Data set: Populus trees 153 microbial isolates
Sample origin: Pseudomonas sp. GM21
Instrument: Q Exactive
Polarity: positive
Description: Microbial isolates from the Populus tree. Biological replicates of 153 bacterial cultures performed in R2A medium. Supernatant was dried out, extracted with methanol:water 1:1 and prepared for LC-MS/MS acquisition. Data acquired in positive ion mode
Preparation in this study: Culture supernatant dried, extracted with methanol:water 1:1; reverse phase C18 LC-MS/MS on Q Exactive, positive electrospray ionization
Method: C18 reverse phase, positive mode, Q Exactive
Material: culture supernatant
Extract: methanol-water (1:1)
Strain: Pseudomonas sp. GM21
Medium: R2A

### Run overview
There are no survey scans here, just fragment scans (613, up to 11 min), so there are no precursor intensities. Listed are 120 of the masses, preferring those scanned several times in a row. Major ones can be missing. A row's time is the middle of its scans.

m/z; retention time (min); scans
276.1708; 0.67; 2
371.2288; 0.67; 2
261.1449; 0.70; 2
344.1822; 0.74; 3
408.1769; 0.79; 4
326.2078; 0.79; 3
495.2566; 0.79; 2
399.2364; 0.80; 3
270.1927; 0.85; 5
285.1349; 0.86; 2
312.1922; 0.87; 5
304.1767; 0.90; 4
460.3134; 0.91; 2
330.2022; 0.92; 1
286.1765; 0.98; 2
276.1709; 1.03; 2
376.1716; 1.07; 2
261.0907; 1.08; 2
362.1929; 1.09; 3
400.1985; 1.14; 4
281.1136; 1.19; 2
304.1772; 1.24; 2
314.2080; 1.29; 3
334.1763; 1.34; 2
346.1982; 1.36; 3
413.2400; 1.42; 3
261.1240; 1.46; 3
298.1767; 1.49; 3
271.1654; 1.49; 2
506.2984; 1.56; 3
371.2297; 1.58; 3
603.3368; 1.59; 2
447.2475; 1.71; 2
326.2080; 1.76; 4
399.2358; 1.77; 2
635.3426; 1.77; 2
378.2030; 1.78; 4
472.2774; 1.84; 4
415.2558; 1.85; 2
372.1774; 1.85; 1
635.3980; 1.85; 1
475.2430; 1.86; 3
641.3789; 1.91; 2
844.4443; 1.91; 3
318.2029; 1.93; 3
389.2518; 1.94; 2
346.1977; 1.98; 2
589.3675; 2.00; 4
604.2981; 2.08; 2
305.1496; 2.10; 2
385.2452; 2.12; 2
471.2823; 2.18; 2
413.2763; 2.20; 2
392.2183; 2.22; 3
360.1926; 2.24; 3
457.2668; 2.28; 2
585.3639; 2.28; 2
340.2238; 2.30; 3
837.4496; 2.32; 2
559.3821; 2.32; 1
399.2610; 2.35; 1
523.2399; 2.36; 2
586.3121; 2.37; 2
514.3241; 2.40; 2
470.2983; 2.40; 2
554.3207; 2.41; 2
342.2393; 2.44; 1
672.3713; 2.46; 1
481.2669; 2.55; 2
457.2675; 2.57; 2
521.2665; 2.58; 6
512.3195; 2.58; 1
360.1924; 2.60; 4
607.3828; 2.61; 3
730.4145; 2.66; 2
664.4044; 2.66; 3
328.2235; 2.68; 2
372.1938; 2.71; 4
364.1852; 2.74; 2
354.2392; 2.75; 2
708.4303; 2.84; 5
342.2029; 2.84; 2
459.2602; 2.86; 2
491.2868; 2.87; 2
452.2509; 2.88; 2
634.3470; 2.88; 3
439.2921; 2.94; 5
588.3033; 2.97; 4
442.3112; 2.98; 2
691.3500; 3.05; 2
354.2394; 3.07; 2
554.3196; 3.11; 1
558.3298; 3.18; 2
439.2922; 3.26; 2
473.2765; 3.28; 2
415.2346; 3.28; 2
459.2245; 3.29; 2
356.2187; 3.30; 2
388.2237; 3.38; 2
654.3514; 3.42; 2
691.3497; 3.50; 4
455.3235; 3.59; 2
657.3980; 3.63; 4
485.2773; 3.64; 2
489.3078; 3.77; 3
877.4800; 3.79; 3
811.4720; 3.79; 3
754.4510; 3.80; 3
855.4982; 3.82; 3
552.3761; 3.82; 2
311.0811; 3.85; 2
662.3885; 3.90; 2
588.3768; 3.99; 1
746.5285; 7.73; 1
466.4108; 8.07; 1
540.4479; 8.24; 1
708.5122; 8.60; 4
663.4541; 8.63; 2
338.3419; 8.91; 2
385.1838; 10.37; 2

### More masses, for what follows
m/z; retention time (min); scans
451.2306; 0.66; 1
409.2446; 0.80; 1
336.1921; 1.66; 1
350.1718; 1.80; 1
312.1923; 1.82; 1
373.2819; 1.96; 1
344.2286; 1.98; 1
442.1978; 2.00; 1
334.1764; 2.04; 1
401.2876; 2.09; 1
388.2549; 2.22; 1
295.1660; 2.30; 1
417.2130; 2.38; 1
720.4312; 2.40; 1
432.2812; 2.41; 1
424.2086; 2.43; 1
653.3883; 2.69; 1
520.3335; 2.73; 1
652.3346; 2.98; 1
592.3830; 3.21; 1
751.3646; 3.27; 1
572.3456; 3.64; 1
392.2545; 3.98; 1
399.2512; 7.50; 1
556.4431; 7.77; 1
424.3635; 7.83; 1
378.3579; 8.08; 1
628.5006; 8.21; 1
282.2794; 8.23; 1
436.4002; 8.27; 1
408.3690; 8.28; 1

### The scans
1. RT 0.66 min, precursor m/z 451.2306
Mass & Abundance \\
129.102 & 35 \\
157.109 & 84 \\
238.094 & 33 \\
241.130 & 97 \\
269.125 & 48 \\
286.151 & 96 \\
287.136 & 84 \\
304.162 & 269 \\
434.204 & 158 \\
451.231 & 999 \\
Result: [M+H]+ of C20H30N6O6; a weak lead is Arg-Glu-Phe, NC(N)=NCCCC(N)C(=O)NC(CCC(=O)O)C(=O)NC(Cc1ccccc1)C(=O)O or something close to it.
Peak formulas, by exact mass:
m/z 157.109 C6H13N4O+
m/z 238.094 C9H12N5O3+
m/z 241.130 C10H17N4O3+
m/z 269.125 C11H17N4O4+
m/z 286.151 C11H20N5O4+
m/z 287.136 C11H19N4O5+
m/z 304.162 C11H22N5O5+
m/z 434.204 C20H28N5O6+ (loss of NH3)
m/z 451.231 precursor
Candidates for C20H30N6O6 [M+H]+, with the chance of each:
Arg-Glu-Phe, NC(N)=NCCCC(N)C(=O)NC(CCC(=O)O)C(=O)NC(Cc1ccccc1)C(=O)O, p=0.22
none of these, p=0.78

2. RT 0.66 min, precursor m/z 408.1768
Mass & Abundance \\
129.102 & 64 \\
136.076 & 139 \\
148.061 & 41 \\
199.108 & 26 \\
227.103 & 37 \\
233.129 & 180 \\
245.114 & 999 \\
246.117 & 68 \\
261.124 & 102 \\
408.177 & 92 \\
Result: Likely Tyr-Pro-Glu, NC(Cc1ccc(O)cc1)C(=O)N1CCCC1C(=O)NC(CCC(=O)O)C(=O)O or a close isomer (C19H25N3O7, [M+H]+).
Peak formulas, by exact mass:
m/z 136.076 C8H10NO+
m/z 148.061 C5H10NO4+
m/z 233.129 C13H17N2O2+
m/z 245.114 C10H17N2O5+
m/z 261.124 C14H17N2O3+
m/z 408.177 precursor

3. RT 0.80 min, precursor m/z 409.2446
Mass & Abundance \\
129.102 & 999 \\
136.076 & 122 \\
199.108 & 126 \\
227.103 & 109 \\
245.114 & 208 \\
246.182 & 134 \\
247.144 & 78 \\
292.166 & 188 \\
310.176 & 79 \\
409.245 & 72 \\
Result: [M+H]+ of C20H32N4O5; a weak lead is Tyr-Lys-Val, CC(C)C(NC(=O)C(CCCCN)NC(=O)C(N)Cc1ccc(O)cc1)C(=O)O or something close to it.
Peak formulas, by exact mass:
m/z 136.076 C8H10NO+
m/z 199.108 C9H15N2O3+
m/z 227.103 C10H15N2O4+
m/z 245.114 C10H17N2O5+
m/z 246.182 C11H24N3O3+
m/z 247.144 C14H19N2O2+
m/z 292.166 C15H22N3O3+
m/z 310.176 C15H24N3O4+ (loss of C5H9NO)
m/z 409.245 precursor

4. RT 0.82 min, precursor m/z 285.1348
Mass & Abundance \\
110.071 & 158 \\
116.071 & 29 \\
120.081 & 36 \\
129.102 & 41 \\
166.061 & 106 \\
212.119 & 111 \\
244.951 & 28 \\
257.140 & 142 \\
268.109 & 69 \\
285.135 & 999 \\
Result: [M+H]+ of C15H16N4O2; a weak lead is CYCLO(-HIS-PHE), O=C1NC(Cc2cnc[nH]2)C(=O)NC1Cc1ccccc1 or something close to it.
Peak formulas, by exact mass:
m/z 110.071 C5H8N3+
m/z 116.071 C5H10NO2+
m/z 166.061 C7H8N3O2+
m/z 212.119 C13H14N3+ (loss of C2H3NO2)
m/z 257.140 C14H17N4O+ (loss of CO)
m/z 268.109 C15H14N3O2+ (loss of NH3)
m/z 285.135 precursor

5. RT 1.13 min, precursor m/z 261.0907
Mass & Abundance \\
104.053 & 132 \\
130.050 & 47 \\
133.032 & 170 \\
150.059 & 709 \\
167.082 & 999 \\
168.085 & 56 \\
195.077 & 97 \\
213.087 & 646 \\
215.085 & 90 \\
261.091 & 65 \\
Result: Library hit: PyroGlu-Met; C10H16N2O4S; [M+H]+; C1CC(C(=O)NC(CCSC)C(=O)O)NC1=O.
Peak formulas, by exact mass:
m/z 104.053 C4H10NS+
m/z 130.050 C5H8NO3+
m/z 133.032 C5H9O2S+ from *C(CCSC)C(=O)O
m/z 150.059 C5H12NO2S+ from *NC(CCSC)C(=O)O
m/z 167.082 C8H11N2O2+ (loss of C2H6O2S)
m/z 195.077 C9H11N2O3+
m/z 213.087 C9H13N2O4+ (loss of CH4S)
m/z 215.085 C9H15N2O2S+ (loss of CH2O2)
m/z 261.091 precursor

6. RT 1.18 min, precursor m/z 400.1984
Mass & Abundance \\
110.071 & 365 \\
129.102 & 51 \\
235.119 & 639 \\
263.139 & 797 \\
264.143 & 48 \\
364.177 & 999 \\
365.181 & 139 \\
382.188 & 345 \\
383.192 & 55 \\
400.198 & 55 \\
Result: [M+H]+ of C20H25N5O4; a weak lead is NC(Cc1cnc[nH]1)C(=O)N1CCCC1C(=O)NC(Cc1ccccc1)C(=O)O or something close to it.
Peak formulas, by exact mass:
m/z 110.071 C5H8N3+
m/z 235.119 C11H15N4O2+
m/z 263.139 C14H19N2O3+
m/z 364.177 C20H22N5O2+ (loss of 2 H2O)
m/z 382.188 C20H24N5O3+ (loss of H2O)
m/z 400.198 precursor

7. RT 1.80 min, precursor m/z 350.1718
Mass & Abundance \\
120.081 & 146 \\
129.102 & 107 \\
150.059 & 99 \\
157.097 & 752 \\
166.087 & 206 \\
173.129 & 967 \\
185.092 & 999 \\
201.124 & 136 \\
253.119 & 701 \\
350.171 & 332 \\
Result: [M+H]+ of C17H23N3O5; a weak lead is Pro-Ser-Phe, O=C(O)C(Cc1ccccc1)NC(=O)C(CO)NC(=O)C1CCCN1 or something close to it.
Peak formulas, by exact mass:
m/z 157.097 C7H13N2O2+
m/z 166.087 C9H12NO2+
m/z 173.129 C8H17N2O2+
m/z 185.092 C8H13N2O3+
m/z 201.124 C9H17N2O3+
m/z 253.119 C12H17N2O4+ (loss of C5H7NO)
m/z 350.171 precursor
Candidates for C17H23N3O5 [M+H]+, with the chance of each:
Pro-Ser-Phe, O=C(O)C(Cc1ccccc1)NC(=O)C(CO)NC(=O)C1CCCN1, p=0.35
none of these, p=0.65

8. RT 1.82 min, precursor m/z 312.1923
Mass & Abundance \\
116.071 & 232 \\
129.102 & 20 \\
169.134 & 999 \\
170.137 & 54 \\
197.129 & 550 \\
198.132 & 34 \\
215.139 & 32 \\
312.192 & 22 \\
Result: [M+H]+ of C15H25N3O4; a weak lead is Pro-Val-Pro, CC(C)C(NC(=O)C1CCCN1)C(=O)N1CCCC1C(=O)O or something close to it.
Peak formulas, by exact mass:
m/z 116.071 C5H10NO2+
m/z 169.134 C9H17N2O+
m/z 197.129 C10H17N2O2+
m/z 312.192 precursor
Candidates for C15H25N3O4 [M+H]+, with the chance of each:
Pro-Val-Pro, CC(C)C(NC(=O)C1CCCN1)C(=O)N1CCCC1C(=O)O, p=0.30
Val-pro-pro, CC(C)C(N)C(=O)N1CCCC1C(=O)N1CCCC1C(=O)O, p=0.11
none of these, p=0.59

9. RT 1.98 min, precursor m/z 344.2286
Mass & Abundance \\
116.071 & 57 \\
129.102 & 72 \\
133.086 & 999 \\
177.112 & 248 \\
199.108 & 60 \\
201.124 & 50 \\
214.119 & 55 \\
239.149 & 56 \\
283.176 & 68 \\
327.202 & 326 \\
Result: [M+NH4]+ of C14H30O8, probably heptaethylene glycol, OCCOCCOCCOCCOCCOCCOCCO.
Peak formulas, by exact mass:
m/z 133.086 C6H13O3+ from *CCOCCOCCO
m/z 177.112 C8H17O4+ from *CCOCCOCCOCCO
m/z 239.149 C10H23O6+ from *OCCOCCOCCOCCOCCO
m/z 283.176 C12H27O7+ from *OCCOCCOCCOCCOCCOCCO
m/z 327.202 C14H31O8+ (loss of NH3)
Candidates for C14H30O8 [M+NH4]+, with the chance of each:
heptaethylene glycol, OCCOCCOCCOCCOCCOCCOCCO, p=0.79
none of these, p=0.21

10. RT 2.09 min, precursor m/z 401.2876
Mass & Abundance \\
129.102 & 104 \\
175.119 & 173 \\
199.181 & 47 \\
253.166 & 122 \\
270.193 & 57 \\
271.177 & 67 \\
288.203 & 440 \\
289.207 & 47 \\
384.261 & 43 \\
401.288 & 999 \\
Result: Likely IIR, CCC(C)C(N)C(=O)NC(C(=O)NC(CCCN=C(N)N)C(=O)O)C(C)CC or a close isomer (C18H36N6O4, [M+H]+).
Peak formulas, by exact mass:
m/z 175.119 C6H15N4O2+
m/z 199.181 C11H23N2O+
m/z 253.166 C12H21N4O2+
m/z 270.193 C12H24N5O2+
m/z 271.177 C12H23N4O3+
m/z 288.203 C12H26N5O3+
m/z 384.261 C18H34N5O4+ (loss of NH3)
m/z 401.288 precursor

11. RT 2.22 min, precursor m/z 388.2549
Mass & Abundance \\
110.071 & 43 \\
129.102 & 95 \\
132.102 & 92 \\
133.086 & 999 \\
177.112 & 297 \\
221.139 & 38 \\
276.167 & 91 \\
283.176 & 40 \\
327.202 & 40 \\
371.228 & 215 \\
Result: [M+NH4]+ of C16H34O9, probably Octaethylene glycol, OCCOCCOCCOCCOCCOCCOCCOCCO.
Peak formulas, by exact mass:
m/z 133.086 C6H13O3+ from *CCOCCOCCO
m/z 177.112 C8H17O4+ from *CCOCCOCCOCCO
m/z 371.228 C16H35O9+ (loss of NH3)
Candidates for C16H34O9 [M+NH4]+, with the chance of each:
Octaethylene glycol, OCCOCCOCCOCCOCCOCCOCCOCCO, p=0.89
none of these, p=0.11

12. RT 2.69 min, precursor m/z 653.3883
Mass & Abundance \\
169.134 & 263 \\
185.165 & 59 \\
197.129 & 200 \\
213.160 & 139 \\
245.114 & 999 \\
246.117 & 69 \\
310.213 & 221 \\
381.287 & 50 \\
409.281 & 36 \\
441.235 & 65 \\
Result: [M+H]+ of C31H52N6O9; a weak lead is CC(C)CC(NC(=O)C(N)C(C)C)C(=O)N1CCCC1C(=O)NC(C(=O)N1CCCC1C(=O)NC(CCC(=O)O)C(=O)O)C(C)C or something close to it.
Peak formulas, by exact mass:
m/z 169.134 C9H17N2O+
m/z 185.165 C10H21N2O+
m/z 197.129 C10H17N2O2+
m/z 213.160 C11H21N2O2+
m/z 245.114 C10H17N2O5+
m/z 310.213 C16H28N3O3+
m/z 381.287 C20H37N4O3+
m/z 441.235 C20H33N4O7+

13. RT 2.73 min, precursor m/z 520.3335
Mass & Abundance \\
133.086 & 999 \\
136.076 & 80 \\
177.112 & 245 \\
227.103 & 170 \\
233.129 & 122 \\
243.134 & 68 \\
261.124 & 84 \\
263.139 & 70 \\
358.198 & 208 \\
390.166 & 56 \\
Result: Likely undecaethylene glycol, OCCOCCOCCOCCOCCOCCOCCOCCOCCOCCOCCO or a close isomer (C22H46O12, [M+NH4]+).
Peak formulas, by exact mass:
m/z 133.086 C6H13O3+
m/z 177.112 C8H17O4+
Candidates for C22H46O12 [M+NH4]+, with the chance of each:
undecaethylene glycol, OCCOCCOCCOCCOCCOCCOCCOCCOCCOCCOCCO, p=0.39
none of these, p=0.61

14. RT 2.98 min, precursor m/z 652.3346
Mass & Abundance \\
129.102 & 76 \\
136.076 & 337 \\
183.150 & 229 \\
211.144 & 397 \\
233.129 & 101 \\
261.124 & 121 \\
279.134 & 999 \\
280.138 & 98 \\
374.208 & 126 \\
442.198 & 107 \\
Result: [M+H]+ of C34H45N5O8; a weak lead is CC(C)CC(N)C(=O)N1CCCC1C(=O)NC(Cc1ccc(O)cc1)C(=O)N1CCCC1C(=O)NC(Cc1ccc(O)cc1)C(=O)O or something close to it.
Peak formulas, by exact mass:
m/z 136.076 C8H10NO+
m/z 183.150 C10H19N2O+
m/z 211.144 C11H19N2O2+
m/z 233.129 C13H17N2O2+
m/z 261.124 C14H17N2O3+
m/z 279.134 C14H19N2O4+
m/z 374.208 C20H28N3O4+
m/z 442.198 C23H28N3O6+
Candidates for C34H45N5O8 [M+H]+, with the chance of each:
CC(C)CC(N)C(=O)N1CCCC1C(=O)NC(Cc1ccc(O)cc1)C(=O)N1CCCC1C(=O)NC(Cc1ccc(O)cc1)C(=O)O, p=0.24
CCC(C)C(N)C(=O)N1CCCC1C(=O)NC(Cc1ccc(O)cc1)C(=O)N1CCCC1C(=O)NC(Cc1ccc(O)cc1)C(=O)O (in silico), p=0.04
none of these, p=0.72

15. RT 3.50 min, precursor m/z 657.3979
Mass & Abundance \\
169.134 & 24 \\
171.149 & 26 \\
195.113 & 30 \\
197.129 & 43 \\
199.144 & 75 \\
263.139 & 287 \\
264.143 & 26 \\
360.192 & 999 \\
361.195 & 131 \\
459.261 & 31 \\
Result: Likely CC(C)C(N)C(=O)NC(C(=O)NC(C(=O)N1CCCC1C(=O)N1CCCC1C(=O)NC(Cc1ccccc1)C(=O)O)C(C)C)C(C)C or a close isomer (C34H52N6O7, [M+H]+).
Peak formulas, by exact mass:
m/z 197.129 C10H17N2O2+
m/z 199.144 C10H19N2O2+
m/z 263.139 C14H19N2O3+
m/z 360.192 C19H26N3O4+

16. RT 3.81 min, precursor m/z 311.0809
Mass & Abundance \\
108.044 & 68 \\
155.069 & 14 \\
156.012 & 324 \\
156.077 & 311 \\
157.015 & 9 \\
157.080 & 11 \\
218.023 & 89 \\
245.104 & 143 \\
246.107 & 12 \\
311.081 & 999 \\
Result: [M+H]+, C12H14N4O4S, COc1cc(NS(=O)(=O)c2ccc(N)cc2)nc(OC)n1, Sulfadimethoxine [level 2] Stereochemistry is not determined.
Peak formulas, by exact mass:
m/z 108.044 C6H6NO+
m/z 156.012 C6H6NO2S+ from *S(=O)(=O)c1ccc(N)cc1
m/z 156.077 C6H10N3O2+ from *Nc1cc(OC)nc(OC)n1
m/z 218.023 C6H8N3O4S+ from *S(=O)(=O)Nc1cc(OC)nc(OC)n1
m/z 245.104 C12H13N4O2+ (loss of H2O2S)
m/z 311.081 precursor

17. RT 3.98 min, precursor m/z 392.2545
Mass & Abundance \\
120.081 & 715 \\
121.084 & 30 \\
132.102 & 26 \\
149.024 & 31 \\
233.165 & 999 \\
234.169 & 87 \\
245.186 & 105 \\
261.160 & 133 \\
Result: [M+H]+ of C21H33N3O4; a weak lead is Phe-Leu-Leu, CC(C)CC(NC(=O)C(CC(C)C)NC(=O)C(N)Cc1ccccc1)C(=O)O or something close to it. Class: Polypeptides.
Peak formulas, by exact mass:
m/z 233.165 C14H21N2O+
m/z 245.186 C12H25N2O3+
m/z 261.160 C15H21N2O2+
Candidates for C21H33N3O4 [M+H]+, with the chance of each:
Phe-Leu-Leu, CC(C)CC(NC(=O)C(CC(C)C)NC(=O)C(N)Cc1ccccc1)C(=O)O, p=0.34
Phe-Leu-Ile, CCC(C)C(NC(=O)C(CC(C)C)NC(=O)C(N)Cc1ccccc1)C(=O)O, p=0.14
Phe-Ile-Leu, CCC(C)C(NC(=O)C(N)Cc1ccccc1)C(=O)NC(CC(C)C)C(=O)O, p=0.08
Phe-Ile-Ile, CCC(C)C(NC(=O)C(NC(=O)C(N)Cc1ccccc1)C(C)CC)C(=O)O, p=0.05
none of these, p=0.39

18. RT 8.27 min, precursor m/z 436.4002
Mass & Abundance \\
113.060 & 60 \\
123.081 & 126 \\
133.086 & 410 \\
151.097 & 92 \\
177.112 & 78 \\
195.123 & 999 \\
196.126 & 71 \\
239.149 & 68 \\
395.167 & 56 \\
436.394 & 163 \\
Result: [M+NH4]+ of C24H50O5; a weak lead is 2-[2-[2-(2-hexadecoxyethoxy)ethoxy]ethoxy]ethanol, CCCCCCCCCCCCCCCCOCCOCCOCCOCCO or something close to it.
Peak formulas, by exact mass:
m/z 113.060 C6H9O2+
m/z 123.081 C8H11O+
m/z 151.097 C6H15O4+
m/z 195.123 C8H19O5+

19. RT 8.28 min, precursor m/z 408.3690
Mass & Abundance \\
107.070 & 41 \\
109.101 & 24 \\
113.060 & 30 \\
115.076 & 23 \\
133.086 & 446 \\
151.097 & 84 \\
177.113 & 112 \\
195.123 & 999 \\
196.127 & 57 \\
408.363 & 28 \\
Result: [M+NH4]+ of C22H46O5; a weak lead is 2-[2-[2-(2-tetradecoxyethoxy)ethoxy]ethoxy]ethanol, CCCCCCCCCCCCCCOCCOCCOCCOCCO or something close to it.
Peak formulas, by exact mass:
m/z 107.070 C4H11O3+
m/z 151.097 C6H15O4+
m/z 195.123 C8H19O5+

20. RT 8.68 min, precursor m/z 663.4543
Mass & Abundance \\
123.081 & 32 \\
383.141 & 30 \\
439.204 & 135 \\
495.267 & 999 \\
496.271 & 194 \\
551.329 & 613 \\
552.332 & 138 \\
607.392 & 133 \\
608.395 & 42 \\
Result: [M+H]+ of C42H63O4P, probably Tris(2,4-di-tert-butylphenyl)phosphate, CC(C)(C)c1ccc(OP(=O)(Oc2ccc(C(C)(C)C)cc2C(C)(C)C)Oc2ccc(C(C)(C)C)cc2C(C)(C)C)c(C(C)(C)C)c1. Class: Organic phosphoric acids and derivatives.
Peak formulas, by exact mass:
m/z 439.204 C26H32O4P+
m/z 495.267 C30H40O4P+
m/z 551.329 C34H48O4P+
m/z 607.392 C38H56O4P+ (loss of C4H8)
Candidates for C42H63O4P [M+H]+, with the chance of each:
Tris(2,4-di-tert-butylphenyl)phosphate, CC(C)(C)c1ccc(OP(=O)(Oc2ccc(C(C)(C)C)cc2C(C)(C)C)Oc2ccc(C(C)(C)C)cc2C(C)(C)C)c(C(C)(C)C)c1, p=0.83
none of these, p=0.17

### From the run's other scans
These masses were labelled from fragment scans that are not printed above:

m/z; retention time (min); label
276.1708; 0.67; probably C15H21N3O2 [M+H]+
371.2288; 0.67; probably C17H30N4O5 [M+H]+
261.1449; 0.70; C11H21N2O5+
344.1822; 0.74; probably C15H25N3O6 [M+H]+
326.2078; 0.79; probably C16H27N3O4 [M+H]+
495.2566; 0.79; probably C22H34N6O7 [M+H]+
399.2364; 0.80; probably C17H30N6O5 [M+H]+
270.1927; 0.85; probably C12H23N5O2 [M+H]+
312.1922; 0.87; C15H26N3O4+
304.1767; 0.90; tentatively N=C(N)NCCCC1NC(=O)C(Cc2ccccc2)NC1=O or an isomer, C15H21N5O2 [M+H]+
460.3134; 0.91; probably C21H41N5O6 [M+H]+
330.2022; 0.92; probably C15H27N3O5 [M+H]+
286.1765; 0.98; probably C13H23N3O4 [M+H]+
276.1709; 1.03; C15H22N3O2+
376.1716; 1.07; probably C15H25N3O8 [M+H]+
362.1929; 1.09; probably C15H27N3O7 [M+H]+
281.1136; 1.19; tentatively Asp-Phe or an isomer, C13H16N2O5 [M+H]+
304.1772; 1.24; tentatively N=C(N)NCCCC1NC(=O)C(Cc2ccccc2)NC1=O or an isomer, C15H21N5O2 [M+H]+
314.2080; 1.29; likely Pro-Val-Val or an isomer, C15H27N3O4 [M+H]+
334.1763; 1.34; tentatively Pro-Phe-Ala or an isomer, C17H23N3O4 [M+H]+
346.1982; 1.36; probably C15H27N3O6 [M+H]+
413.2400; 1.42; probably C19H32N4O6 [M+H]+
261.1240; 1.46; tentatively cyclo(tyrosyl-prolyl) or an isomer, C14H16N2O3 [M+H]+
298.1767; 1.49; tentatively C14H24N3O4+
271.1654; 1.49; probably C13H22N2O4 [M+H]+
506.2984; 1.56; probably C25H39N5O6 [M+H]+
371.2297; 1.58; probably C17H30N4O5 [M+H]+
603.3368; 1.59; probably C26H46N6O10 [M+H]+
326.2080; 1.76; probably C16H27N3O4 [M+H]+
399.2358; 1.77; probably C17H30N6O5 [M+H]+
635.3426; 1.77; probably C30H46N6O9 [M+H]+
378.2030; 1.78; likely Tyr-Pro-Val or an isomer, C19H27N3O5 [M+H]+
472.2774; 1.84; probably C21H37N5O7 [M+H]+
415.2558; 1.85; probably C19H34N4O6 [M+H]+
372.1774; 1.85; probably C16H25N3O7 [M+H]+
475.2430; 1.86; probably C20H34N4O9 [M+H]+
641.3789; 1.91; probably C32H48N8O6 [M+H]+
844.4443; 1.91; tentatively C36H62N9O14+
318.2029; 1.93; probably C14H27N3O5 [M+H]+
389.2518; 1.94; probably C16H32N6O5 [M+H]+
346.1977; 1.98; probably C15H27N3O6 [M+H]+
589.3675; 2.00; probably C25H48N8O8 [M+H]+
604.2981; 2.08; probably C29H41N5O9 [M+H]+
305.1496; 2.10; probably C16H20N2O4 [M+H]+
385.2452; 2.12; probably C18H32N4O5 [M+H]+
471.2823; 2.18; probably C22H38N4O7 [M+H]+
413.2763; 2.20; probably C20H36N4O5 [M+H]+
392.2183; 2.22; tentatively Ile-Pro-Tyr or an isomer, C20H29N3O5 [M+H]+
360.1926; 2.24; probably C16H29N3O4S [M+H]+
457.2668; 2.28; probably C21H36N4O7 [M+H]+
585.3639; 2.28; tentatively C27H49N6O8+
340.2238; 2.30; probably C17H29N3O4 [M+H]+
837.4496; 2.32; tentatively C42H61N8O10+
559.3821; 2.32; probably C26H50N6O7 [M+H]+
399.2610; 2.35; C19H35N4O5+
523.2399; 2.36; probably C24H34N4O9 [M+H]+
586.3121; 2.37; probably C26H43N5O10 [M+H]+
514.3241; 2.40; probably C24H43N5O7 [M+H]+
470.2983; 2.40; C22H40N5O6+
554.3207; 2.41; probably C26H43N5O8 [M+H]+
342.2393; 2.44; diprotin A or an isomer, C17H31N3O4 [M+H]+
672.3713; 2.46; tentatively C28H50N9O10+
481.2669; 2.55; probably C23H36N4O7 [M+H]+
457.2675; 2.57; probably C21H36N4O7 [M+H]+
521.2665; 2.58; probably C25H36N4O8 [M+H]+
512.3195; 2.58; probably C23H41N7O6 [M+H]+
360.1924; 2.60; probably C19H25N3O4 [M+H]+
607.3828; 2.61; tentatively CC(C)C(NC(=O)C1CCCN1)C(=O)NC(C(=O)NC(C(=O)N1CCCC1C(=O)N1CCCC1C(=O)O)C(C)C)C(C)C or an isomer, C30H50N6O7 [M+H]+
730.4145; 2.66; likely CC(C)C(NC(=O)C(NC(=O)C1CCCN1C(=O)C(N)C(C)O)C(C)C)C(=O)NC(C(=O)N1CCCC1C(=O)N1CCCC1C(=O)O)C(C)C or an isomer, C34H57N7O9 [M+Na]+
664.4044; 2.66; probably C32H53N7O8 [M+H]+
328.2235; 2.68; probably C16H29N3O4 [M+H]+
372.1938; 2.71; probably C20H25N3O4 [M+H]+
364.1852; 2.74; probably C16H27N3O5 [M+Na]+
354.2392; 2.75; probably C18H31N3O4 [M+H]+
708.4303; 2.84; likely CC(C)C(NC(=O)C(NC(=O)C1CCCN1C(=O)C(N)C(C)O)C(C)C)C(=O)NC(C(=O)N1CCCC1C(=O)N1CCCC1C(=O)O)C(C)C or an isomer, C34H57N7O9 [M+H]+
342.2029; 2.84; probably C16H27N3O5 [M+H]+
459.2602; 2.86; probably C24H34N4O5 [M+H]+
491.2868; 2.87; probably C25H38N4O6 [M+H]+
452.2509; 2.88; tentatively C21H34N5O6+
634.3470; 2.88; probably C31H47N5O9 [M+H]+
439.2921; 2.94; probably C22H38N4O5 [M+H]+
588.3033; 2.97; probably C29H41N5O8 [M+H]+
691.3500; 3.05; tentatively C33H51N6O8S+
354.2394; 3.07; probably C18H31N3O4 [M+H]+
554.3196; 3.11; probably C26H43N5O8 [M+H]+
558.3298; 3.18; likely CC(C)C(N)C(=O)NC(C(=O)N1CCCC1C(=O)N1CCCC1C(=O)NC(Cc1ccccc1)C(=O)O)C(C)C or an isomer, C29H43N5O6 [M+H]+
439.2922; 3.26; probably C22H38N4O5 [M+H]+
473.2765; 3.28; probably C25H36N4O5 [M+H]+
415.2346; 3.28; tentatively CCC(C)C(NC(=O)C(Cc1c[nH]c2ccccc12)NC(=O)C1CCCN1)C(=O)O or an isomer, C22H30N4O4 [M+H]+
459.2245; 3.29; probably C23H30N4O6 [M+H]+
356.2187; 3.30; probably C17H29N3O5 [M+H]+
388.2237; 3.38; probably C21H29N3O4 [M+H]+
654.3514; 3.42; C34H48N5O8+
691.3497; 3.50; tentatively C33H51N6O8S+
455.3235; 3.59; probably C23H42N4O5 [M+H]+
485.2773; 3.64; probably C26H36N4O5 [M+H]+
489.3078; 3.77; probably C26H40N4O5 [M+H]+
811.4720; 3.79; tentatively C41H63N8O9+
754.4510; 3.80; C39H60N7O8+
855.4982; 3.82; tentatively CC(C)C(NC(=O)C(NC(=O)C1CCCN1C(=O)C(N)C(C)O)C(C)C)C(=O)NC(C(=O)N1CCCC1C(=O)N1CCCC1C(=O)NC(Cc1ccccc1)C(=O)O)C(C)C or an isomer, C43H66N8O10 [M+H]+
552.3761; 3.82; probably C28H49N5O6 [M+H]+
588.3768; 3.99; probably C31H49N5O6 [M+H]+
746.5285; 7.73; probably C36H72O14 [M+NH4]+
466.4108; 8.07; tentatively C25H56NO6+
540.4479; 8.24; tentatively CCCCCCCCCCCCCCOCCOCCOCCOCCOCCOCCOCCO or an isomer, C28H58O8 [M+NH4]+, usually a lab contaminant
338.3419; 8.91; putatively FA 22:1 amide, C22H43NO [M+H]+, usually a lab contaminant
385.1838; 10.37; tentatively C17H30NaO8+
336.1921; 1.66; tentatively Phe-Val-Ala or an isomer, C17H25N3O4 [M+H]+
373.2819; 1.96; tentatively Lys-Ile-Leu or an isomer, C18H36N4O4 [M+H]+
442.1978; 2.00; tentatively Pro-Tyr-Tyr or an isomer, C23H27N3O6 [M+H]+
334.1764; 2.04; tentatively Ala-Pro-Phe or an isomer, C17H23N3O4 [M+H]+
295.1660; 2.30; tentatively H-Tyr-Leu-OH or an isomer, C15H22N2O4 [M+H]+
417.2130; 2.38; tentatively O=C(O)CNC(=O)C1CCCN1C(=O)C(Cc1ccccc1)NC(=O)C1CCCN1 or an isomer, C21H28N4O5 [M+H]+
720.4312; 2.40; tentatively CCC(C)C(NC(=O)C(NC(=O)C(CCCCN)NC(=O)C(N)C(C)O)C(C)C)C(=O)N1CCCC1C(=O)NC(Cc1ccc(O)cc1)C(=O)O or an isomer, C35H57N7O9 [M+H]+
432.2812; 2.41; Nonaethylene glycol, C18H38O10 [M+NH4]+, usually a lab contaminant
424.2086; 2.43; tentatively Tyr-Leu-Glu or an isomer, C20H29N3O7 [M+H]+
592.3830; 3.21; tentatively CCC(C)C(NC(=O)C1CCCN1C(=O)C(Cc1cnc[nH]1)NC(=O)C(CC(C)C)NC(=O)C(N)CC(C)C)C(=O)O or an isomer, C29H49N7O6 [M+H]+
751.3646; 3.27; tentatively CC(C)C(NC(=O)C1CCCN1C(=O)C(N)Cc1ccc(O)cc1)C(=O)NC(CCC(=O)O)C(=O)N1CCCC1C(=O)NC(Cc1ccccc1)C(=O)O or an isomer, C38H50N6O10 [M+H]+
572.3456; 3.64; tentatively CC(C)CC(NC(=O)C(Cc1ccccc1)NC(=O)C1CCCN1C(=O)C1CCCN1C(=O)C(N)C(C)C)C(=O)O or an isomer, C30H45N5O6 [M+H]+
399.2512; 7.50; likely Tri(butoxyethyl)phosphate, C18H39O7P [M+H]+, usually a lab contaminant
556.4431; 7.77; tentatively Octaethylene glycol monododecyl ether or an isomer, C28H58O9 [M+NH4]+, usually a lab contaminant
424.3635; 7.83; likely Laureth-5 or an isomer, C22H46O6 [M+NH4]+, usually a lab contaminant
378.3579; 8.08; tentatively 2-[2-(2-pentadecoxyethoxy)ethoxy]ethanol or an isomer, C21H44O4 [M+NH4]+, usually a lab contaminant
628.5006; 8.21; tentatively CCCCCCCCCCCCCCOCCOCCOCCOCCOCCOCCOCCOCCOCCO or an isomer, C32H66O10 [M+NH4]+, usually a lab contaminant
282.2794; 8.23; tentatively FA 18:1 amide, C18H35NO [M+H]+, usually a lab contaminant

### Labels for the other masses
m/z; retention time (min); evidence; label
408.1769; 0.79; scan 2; likely Tyr-Pro-Glu or an isomer, C19H25N3O7 [M+H]+
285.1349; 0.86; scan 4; tentatively CYCLO(-HIS-PHE) or an isomer, C15H16N4O2 [M+H]+
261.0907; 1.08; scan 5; putatively PyroGlu-Met, C10H16N2O4S [M+H]+
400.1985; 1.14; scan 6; tentatively NC(Cc1cnc[nH]1)C(=O)N1CCCC1C(=O)NC(Cc1ccccc1)C(=O)O or an isomer, C20H25N5O4 [M+H]+
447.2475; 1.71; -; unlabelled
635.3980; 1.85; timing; probably [2M+H]+ of the molecule that gives 318.2029 (C14H27N3O5)
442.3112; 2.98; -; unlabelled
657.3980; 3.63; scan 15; likely CC(C)C(N)C(=O)NC(C(=O)NC(C(=O)N1CCCC1C(=O)N1CCCC1C(=O)NC(Cc1ccccc1)C(=O)O)C(C)C)C(C)C or an isomer, C34H52N6O7 [M+H]+
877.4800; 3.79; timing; probably [M+Na]+ of the molecule that gives 855.4982 (C43H66N8O10)
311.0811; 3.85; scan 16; putatively Sulfadimethoxine, C12H14N4O4S [M+H]+, often an added standard
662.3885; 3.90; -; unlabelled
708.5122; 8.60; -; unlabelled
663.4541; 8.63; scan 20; likely Tris(2,4-di-tert-butylphenyl)phosphate, C42H63O4P [M+H]+, usually a lab contaminant
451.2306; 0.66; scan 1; tentatively Arg-Glu-Phe or an isomer, C20H30N6O6 [M+H]+
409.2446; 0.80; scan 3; tentatively Tyr-Lys-Val or an isomer, C20H32N4O5 [M+H]+
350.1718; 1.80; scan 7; tentatively Pro-Ser-Phe or an isomer, C17H23N3O5 [M+H]+
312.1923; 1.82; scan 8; tentatively Pro-Val-Pro or an isomer, C15H25N3O4 [M+H]+
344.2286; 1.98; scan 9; likely heptaethylene glycol, C14H30O8 [M+NH4]+, usually a lab contaminant
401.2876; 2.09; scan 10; likely IIR or an isomer, C18H36N6O4 [M+H]+
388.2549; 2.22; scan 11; likely Octaethylene glycol, C16H34O9 [M+NH4]+, usually a lab contaminant
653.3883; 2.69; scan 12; tentatively CC(C)CC(NC(=O)C(N)C(C)C)C(=O)N1CCCC1C(=O)NC(C(=O)N1CCCC1C(=O)NC(CCC(=O)O)C(=O)O)C(C)C or an isomer, C31H52N6O9 [M+H]+
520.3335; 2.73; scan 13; likely undecaethylene glycol or an isomer, C22H46O12 [M+NH4]+, usually a lab contaminant
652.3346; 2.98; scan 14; tentatively CC(C)CC(N)C(=O)N1CCCC1C(=O)NC(Cc1ccc(O)cc1)C(=O)N1CCCC1C(=O)NC(Cc1ccc(O)cc1)C(=O)O or an isomer, C34H45N5O8 [M+H]+
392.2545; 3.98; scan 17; tentatively Phe-Leu-Leu or an isomer, C21H33N3O4 [M+H]+
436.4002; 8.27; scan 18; tentatively 2-[2-[2-(2-hexadecoxyethoxy)ethoxy]ethoxy]ethanol or an isomer, C24H50O5 [M+NH4]+, usually a lab contaminant
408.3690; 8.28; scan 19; tentatively 2-[2-[2-(2-tetradecoxyethoxy)ethoxy]ethoxy]ethanol or an isomer, C22H46O5 [M+NH4]+, usually a lab contaminant

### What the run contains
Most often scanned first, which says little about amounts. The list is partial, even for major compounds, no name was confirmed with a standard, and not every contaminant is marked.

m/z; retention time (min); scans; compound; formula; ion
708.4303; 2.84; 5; likely CC(C)C(NC(=O)C(NC(=O)C1CCCN1C(=O)C(N)C(C)O)C(C)C)C(=O)NC(C(=O)N1CCCC1C(=O)N1CCCC1C(=O)O)C(C)C or an isomer; C34H57N7O9; [M+H]+
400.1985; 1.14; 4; tentatively NC(Cc1cnc[nH]1)C(=O)N1CCCC1C(=O)NC(Cc1ccccc1)C(=O)O or an isomer; C20H25N5O4; [M+H]+
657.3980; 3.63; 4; likely CC(C)C(N)C(=O)NC(C(=O)NC(C(=O)N1CCCC1C(=O)N1CCCC1C(=O)NC(Cc1ccccc1)C(=O)O)C(C)C)C(C)C or an isomer; C34H52N6O7; [M+H]+
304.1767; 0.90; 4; tentatively N=C(N)NCCCC1NC(=O)C(Cc2ccccc2)NC1=O or an isomer; C15H21N5O2; [M+H]+
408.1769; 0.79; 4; likely Tyr-Pro-Glu or an isomer; C19H25N3O7; [M+H]+
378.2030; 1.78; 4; likely Tyr-Pro-Val or an isomer; C19H27N3O5; [M+H]+
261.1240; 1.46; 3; tentatively cyclo(tyrosyl-prolyl) or an isomer; C14H16N2O3; [M+H]+
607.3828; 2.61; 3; tentatively CC(C)C(NC(=O)C1CCCN1)C(=O)NC(C(=O)NC(C(=O)N1CCCC1C(=O)N1CCCC1C(=O)O)C(C)C)C(C)C or an isomer; C30H50N6O7; [M+H]+
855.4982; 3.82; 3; tentatively CC(C)C(NC(=O)C(NC(=O)C1CCCN1C(=O)C(N)C(C)O)C(C)C)C(=O)NC(C(=O)N1CCCC1C(=O)N1CCCC1C(=O)NC(Cc1ccccc1)C(=O)O)C(C)C or an isomer; C43H66N8O10; [M+H]+
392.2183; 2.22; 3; tentatively Ile-Pro-Tyr or an isomer; C20H29N3O5; [M+H]+
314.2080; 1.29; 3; likely Pro-Val-Val or an isomer; C15H27N3O4; [M+H]+
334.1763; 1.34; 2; tentatively Pro-Phe-Ala or an isomer; C17H23N3O4; [M+H]+
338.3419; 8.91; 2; putatively FA 22:1 amide, usually a lab contaminant; C22H43NO; [M+H]+
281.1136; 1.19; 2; tentatively Asp-Phe or an isomer; C13H16N2O5; [M+H]+
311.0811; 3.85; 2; putatively Sulfadimethoxine, often an added standard; C12H14N4O4S; [M+H]+
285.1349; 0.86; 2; tentatively CYCLO(-HIS-PHE) or an isomer; C15H16N4O2; [M+H]+
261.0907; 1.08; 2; putatively PyroGlu-Met; C10H16N2O4S; [M+H]+
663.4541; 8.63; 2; likely Tris(2,4-di-tert-butylphenyl)phosphate, usually a lab contaminant; C42H63O4P; [M+H]+
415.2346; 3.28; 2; tentatively CCC(C)C(NC(=O)C(Cc1c[nH]c2ccccc12)NC(=O)C1CCCN1)C(=O)O or an isomer; C22H30N4O4; [M+H]+
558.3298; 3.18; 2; likely CC(C)C(N)C(=O)NC(C(=O)N1CCCC1C(=O)N1CCCC1C(=O)NC(Cc1ccccc1)C(=O)O)C(C)C or an isomer; C29H43N5O6; [M+H]+
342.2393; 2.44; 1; diprotin A or an isomer; C17H31N3O4; [M+H]+
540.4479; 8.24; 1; tentatively CCCCCCCCCCCCCCOCCOCCOCCOCCOCCOCCOCCO or an isomer, usually a lab contaminant; C28H58O8; [M+NH4]+
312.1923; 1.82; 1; tentatively Pro-Val-Pro or an isomer; C15H25N3O4; [M+H]+
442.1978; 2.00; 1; tentatively Pro-Tyr-Tyr or an isomer; C23H27N3O6; [M+H]+
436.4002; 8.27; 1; tentatively 2-[2-[2-(2-hexadecoxyethoxy)ethoxy]ethoxy]ethanol or an isomer, usually a lab contaminant; C24H50O5; [M+NH4]+
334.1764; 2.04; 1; tentatively Ala-Pro-Phe or an isomer; C17H23N3O4; [M+H]+
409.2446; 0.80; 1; tentatively Tyr-Lys-Val or an isomer; C20H32N4O5; [M+H]+
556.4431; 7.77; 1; tentatively Octaethylene glycol monododecyl ether or an isomer, usually a lab contaminant; C28H58O9; [M+NH4]+
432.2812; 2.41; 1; Nonaethylene glycol, usually a lab contaminant; C18H38O10; [M+NH4]+
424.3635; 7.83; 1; likely Laureth-5 or an isomer, usually a lab contaminant; C22H46O6; [M+NH4]+
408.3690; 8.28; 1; tentatively 2-[2-[2-(2-tetradecoxyethoxy)ethoxy]ethoxy]ethanol or an isomer, usually a lab contaminant; C22H46O5; [M+NH4]+
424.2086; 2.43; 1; tentatively Tyr-Leu-Glu or an isomer; C20H29N3O7; [M+H]+
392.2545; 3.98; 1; tentatively Phe-Leu-Leu or an isomer; C21H33N3O4; [M+H]+
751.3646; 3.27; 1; tentatively CC(C)C(NC(=O)C1CCCN1C(=O)C(N)Cc1ccc(O)cc1)C(=O)NC(CCC(=O)O)C(=O)N1CCCC1C(=O)NC(Cc1ccccc1)C(=O)O or an isomer; C38H50N6O10; [M+H]+
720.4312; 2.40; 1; tentatively CCC(C)C(NC(=O)C(NC(=O)C(CCCCN)NC(=O)C(N)C(C)O)C(C)C)C(=O)N1CCCC1C(=O)NC(Cc1ccc(O)cc1)C(=O)O or an isomer; C35H57N7O9; [M+H]+
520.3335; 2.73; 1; likely undecaethylene glycol or an isomer, usually a lab contaminant; C22H46O12; [M+NH4]+
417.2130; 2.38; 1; tentatively O=C(O)CNC(=O)C1CCCN1C(=O)C(Cc1ccccc1)NC(=O)C1CCCN1 or an isomer; C21H28N4O5; [M+H]+
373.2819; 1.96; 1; tentatively Lys-Ile-Leu or an isomer; C18H36N4O4; [M+H]+
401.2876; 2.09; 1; likely IIR or an isomer; C18H36N6O4; [M+H]+
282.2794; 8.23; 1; tentatively FA 18:1 amide, usually a lab contaminant; C18H35NO; [M+H]+
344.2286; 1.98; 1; likely heptaethylene glycol, usually a lab contaminant; C14H30O8; [M+NH4]+
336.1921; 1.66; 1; tentatively Phe-Val-Ala or an isomer; C17H25N3O4; [M+H]+
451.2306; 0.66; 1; tentatively Arg-Glu-Phe or an isomer; C20H30N6O6; [M+H]+
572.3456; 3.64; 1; tentatively CC(C)CC(NC(=O)C(Cc1ccccc1)NC(=O)C1CCCN1C(=O)C1CCCN1C(=O)C(N)C(C)C)C(=O)O or an isomer; C30H45N5O6; [M+H]+
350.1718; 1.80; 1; tentatively Pro-Ser-Phe or an isomer; C17H23N3O5; [M+H]+
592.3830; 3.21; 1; tentatively CCC(C)C(NC(=O)C1CCCN1C(=O)C(Cc1cnc[nH]1)NC(=O)C(CC(C)C)NC(=O)C(N)CC(C)C)C(=O)O or an isomer; C29H49N7O6; [M+H]+
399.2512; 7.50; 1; likely Tri(butoxyethyl)phosphate, usually a lab contaminant; C18H39O7P; [M+H]+
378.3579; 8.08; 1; tentatively 2-[2-(2-pentadecoxyethoxy)ethoxy]ethanol or an isomer, usually a lab contaminant; C21H44O4; [M+NH4]+
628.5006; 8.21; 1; tentatively CCCCCCCCCCCCCCOCCOCCOCCOCCOCCOCCOCCOCCOCCO or an isomer, usually a lab contaminant; C32H66O10; [M+NH4]+
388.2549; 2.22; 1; likely Octaethylene glycol, usually a lab contaminant; C16H34O9; [M+NH4]+
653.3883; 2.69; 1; tentatively CC(C)CC(NC(=O)C(N)C(C)C)C(=O)N1CCCC1C(=O)NC(C(=O)N1CCCC1C(=O)NC(CCC(=O)O)C(=O)O)C(C)C or an isomer; C31H52N6O9; [M+H]+
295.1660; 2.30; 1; tentatively H-Tyr-Leu-OH or an isomer; C15H22N2O4; [M+H]+
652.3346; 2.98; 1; tentatively CC(C)CC(N)C(=O)N1CCCC1C(=O)NC(Cc1ccc(O)cc1)C(=O)N1CCCC1C(=O)NC(Cc1ccc(O)cc1)C(=O)O or an isomer; C34H45N5O8; [M+H]+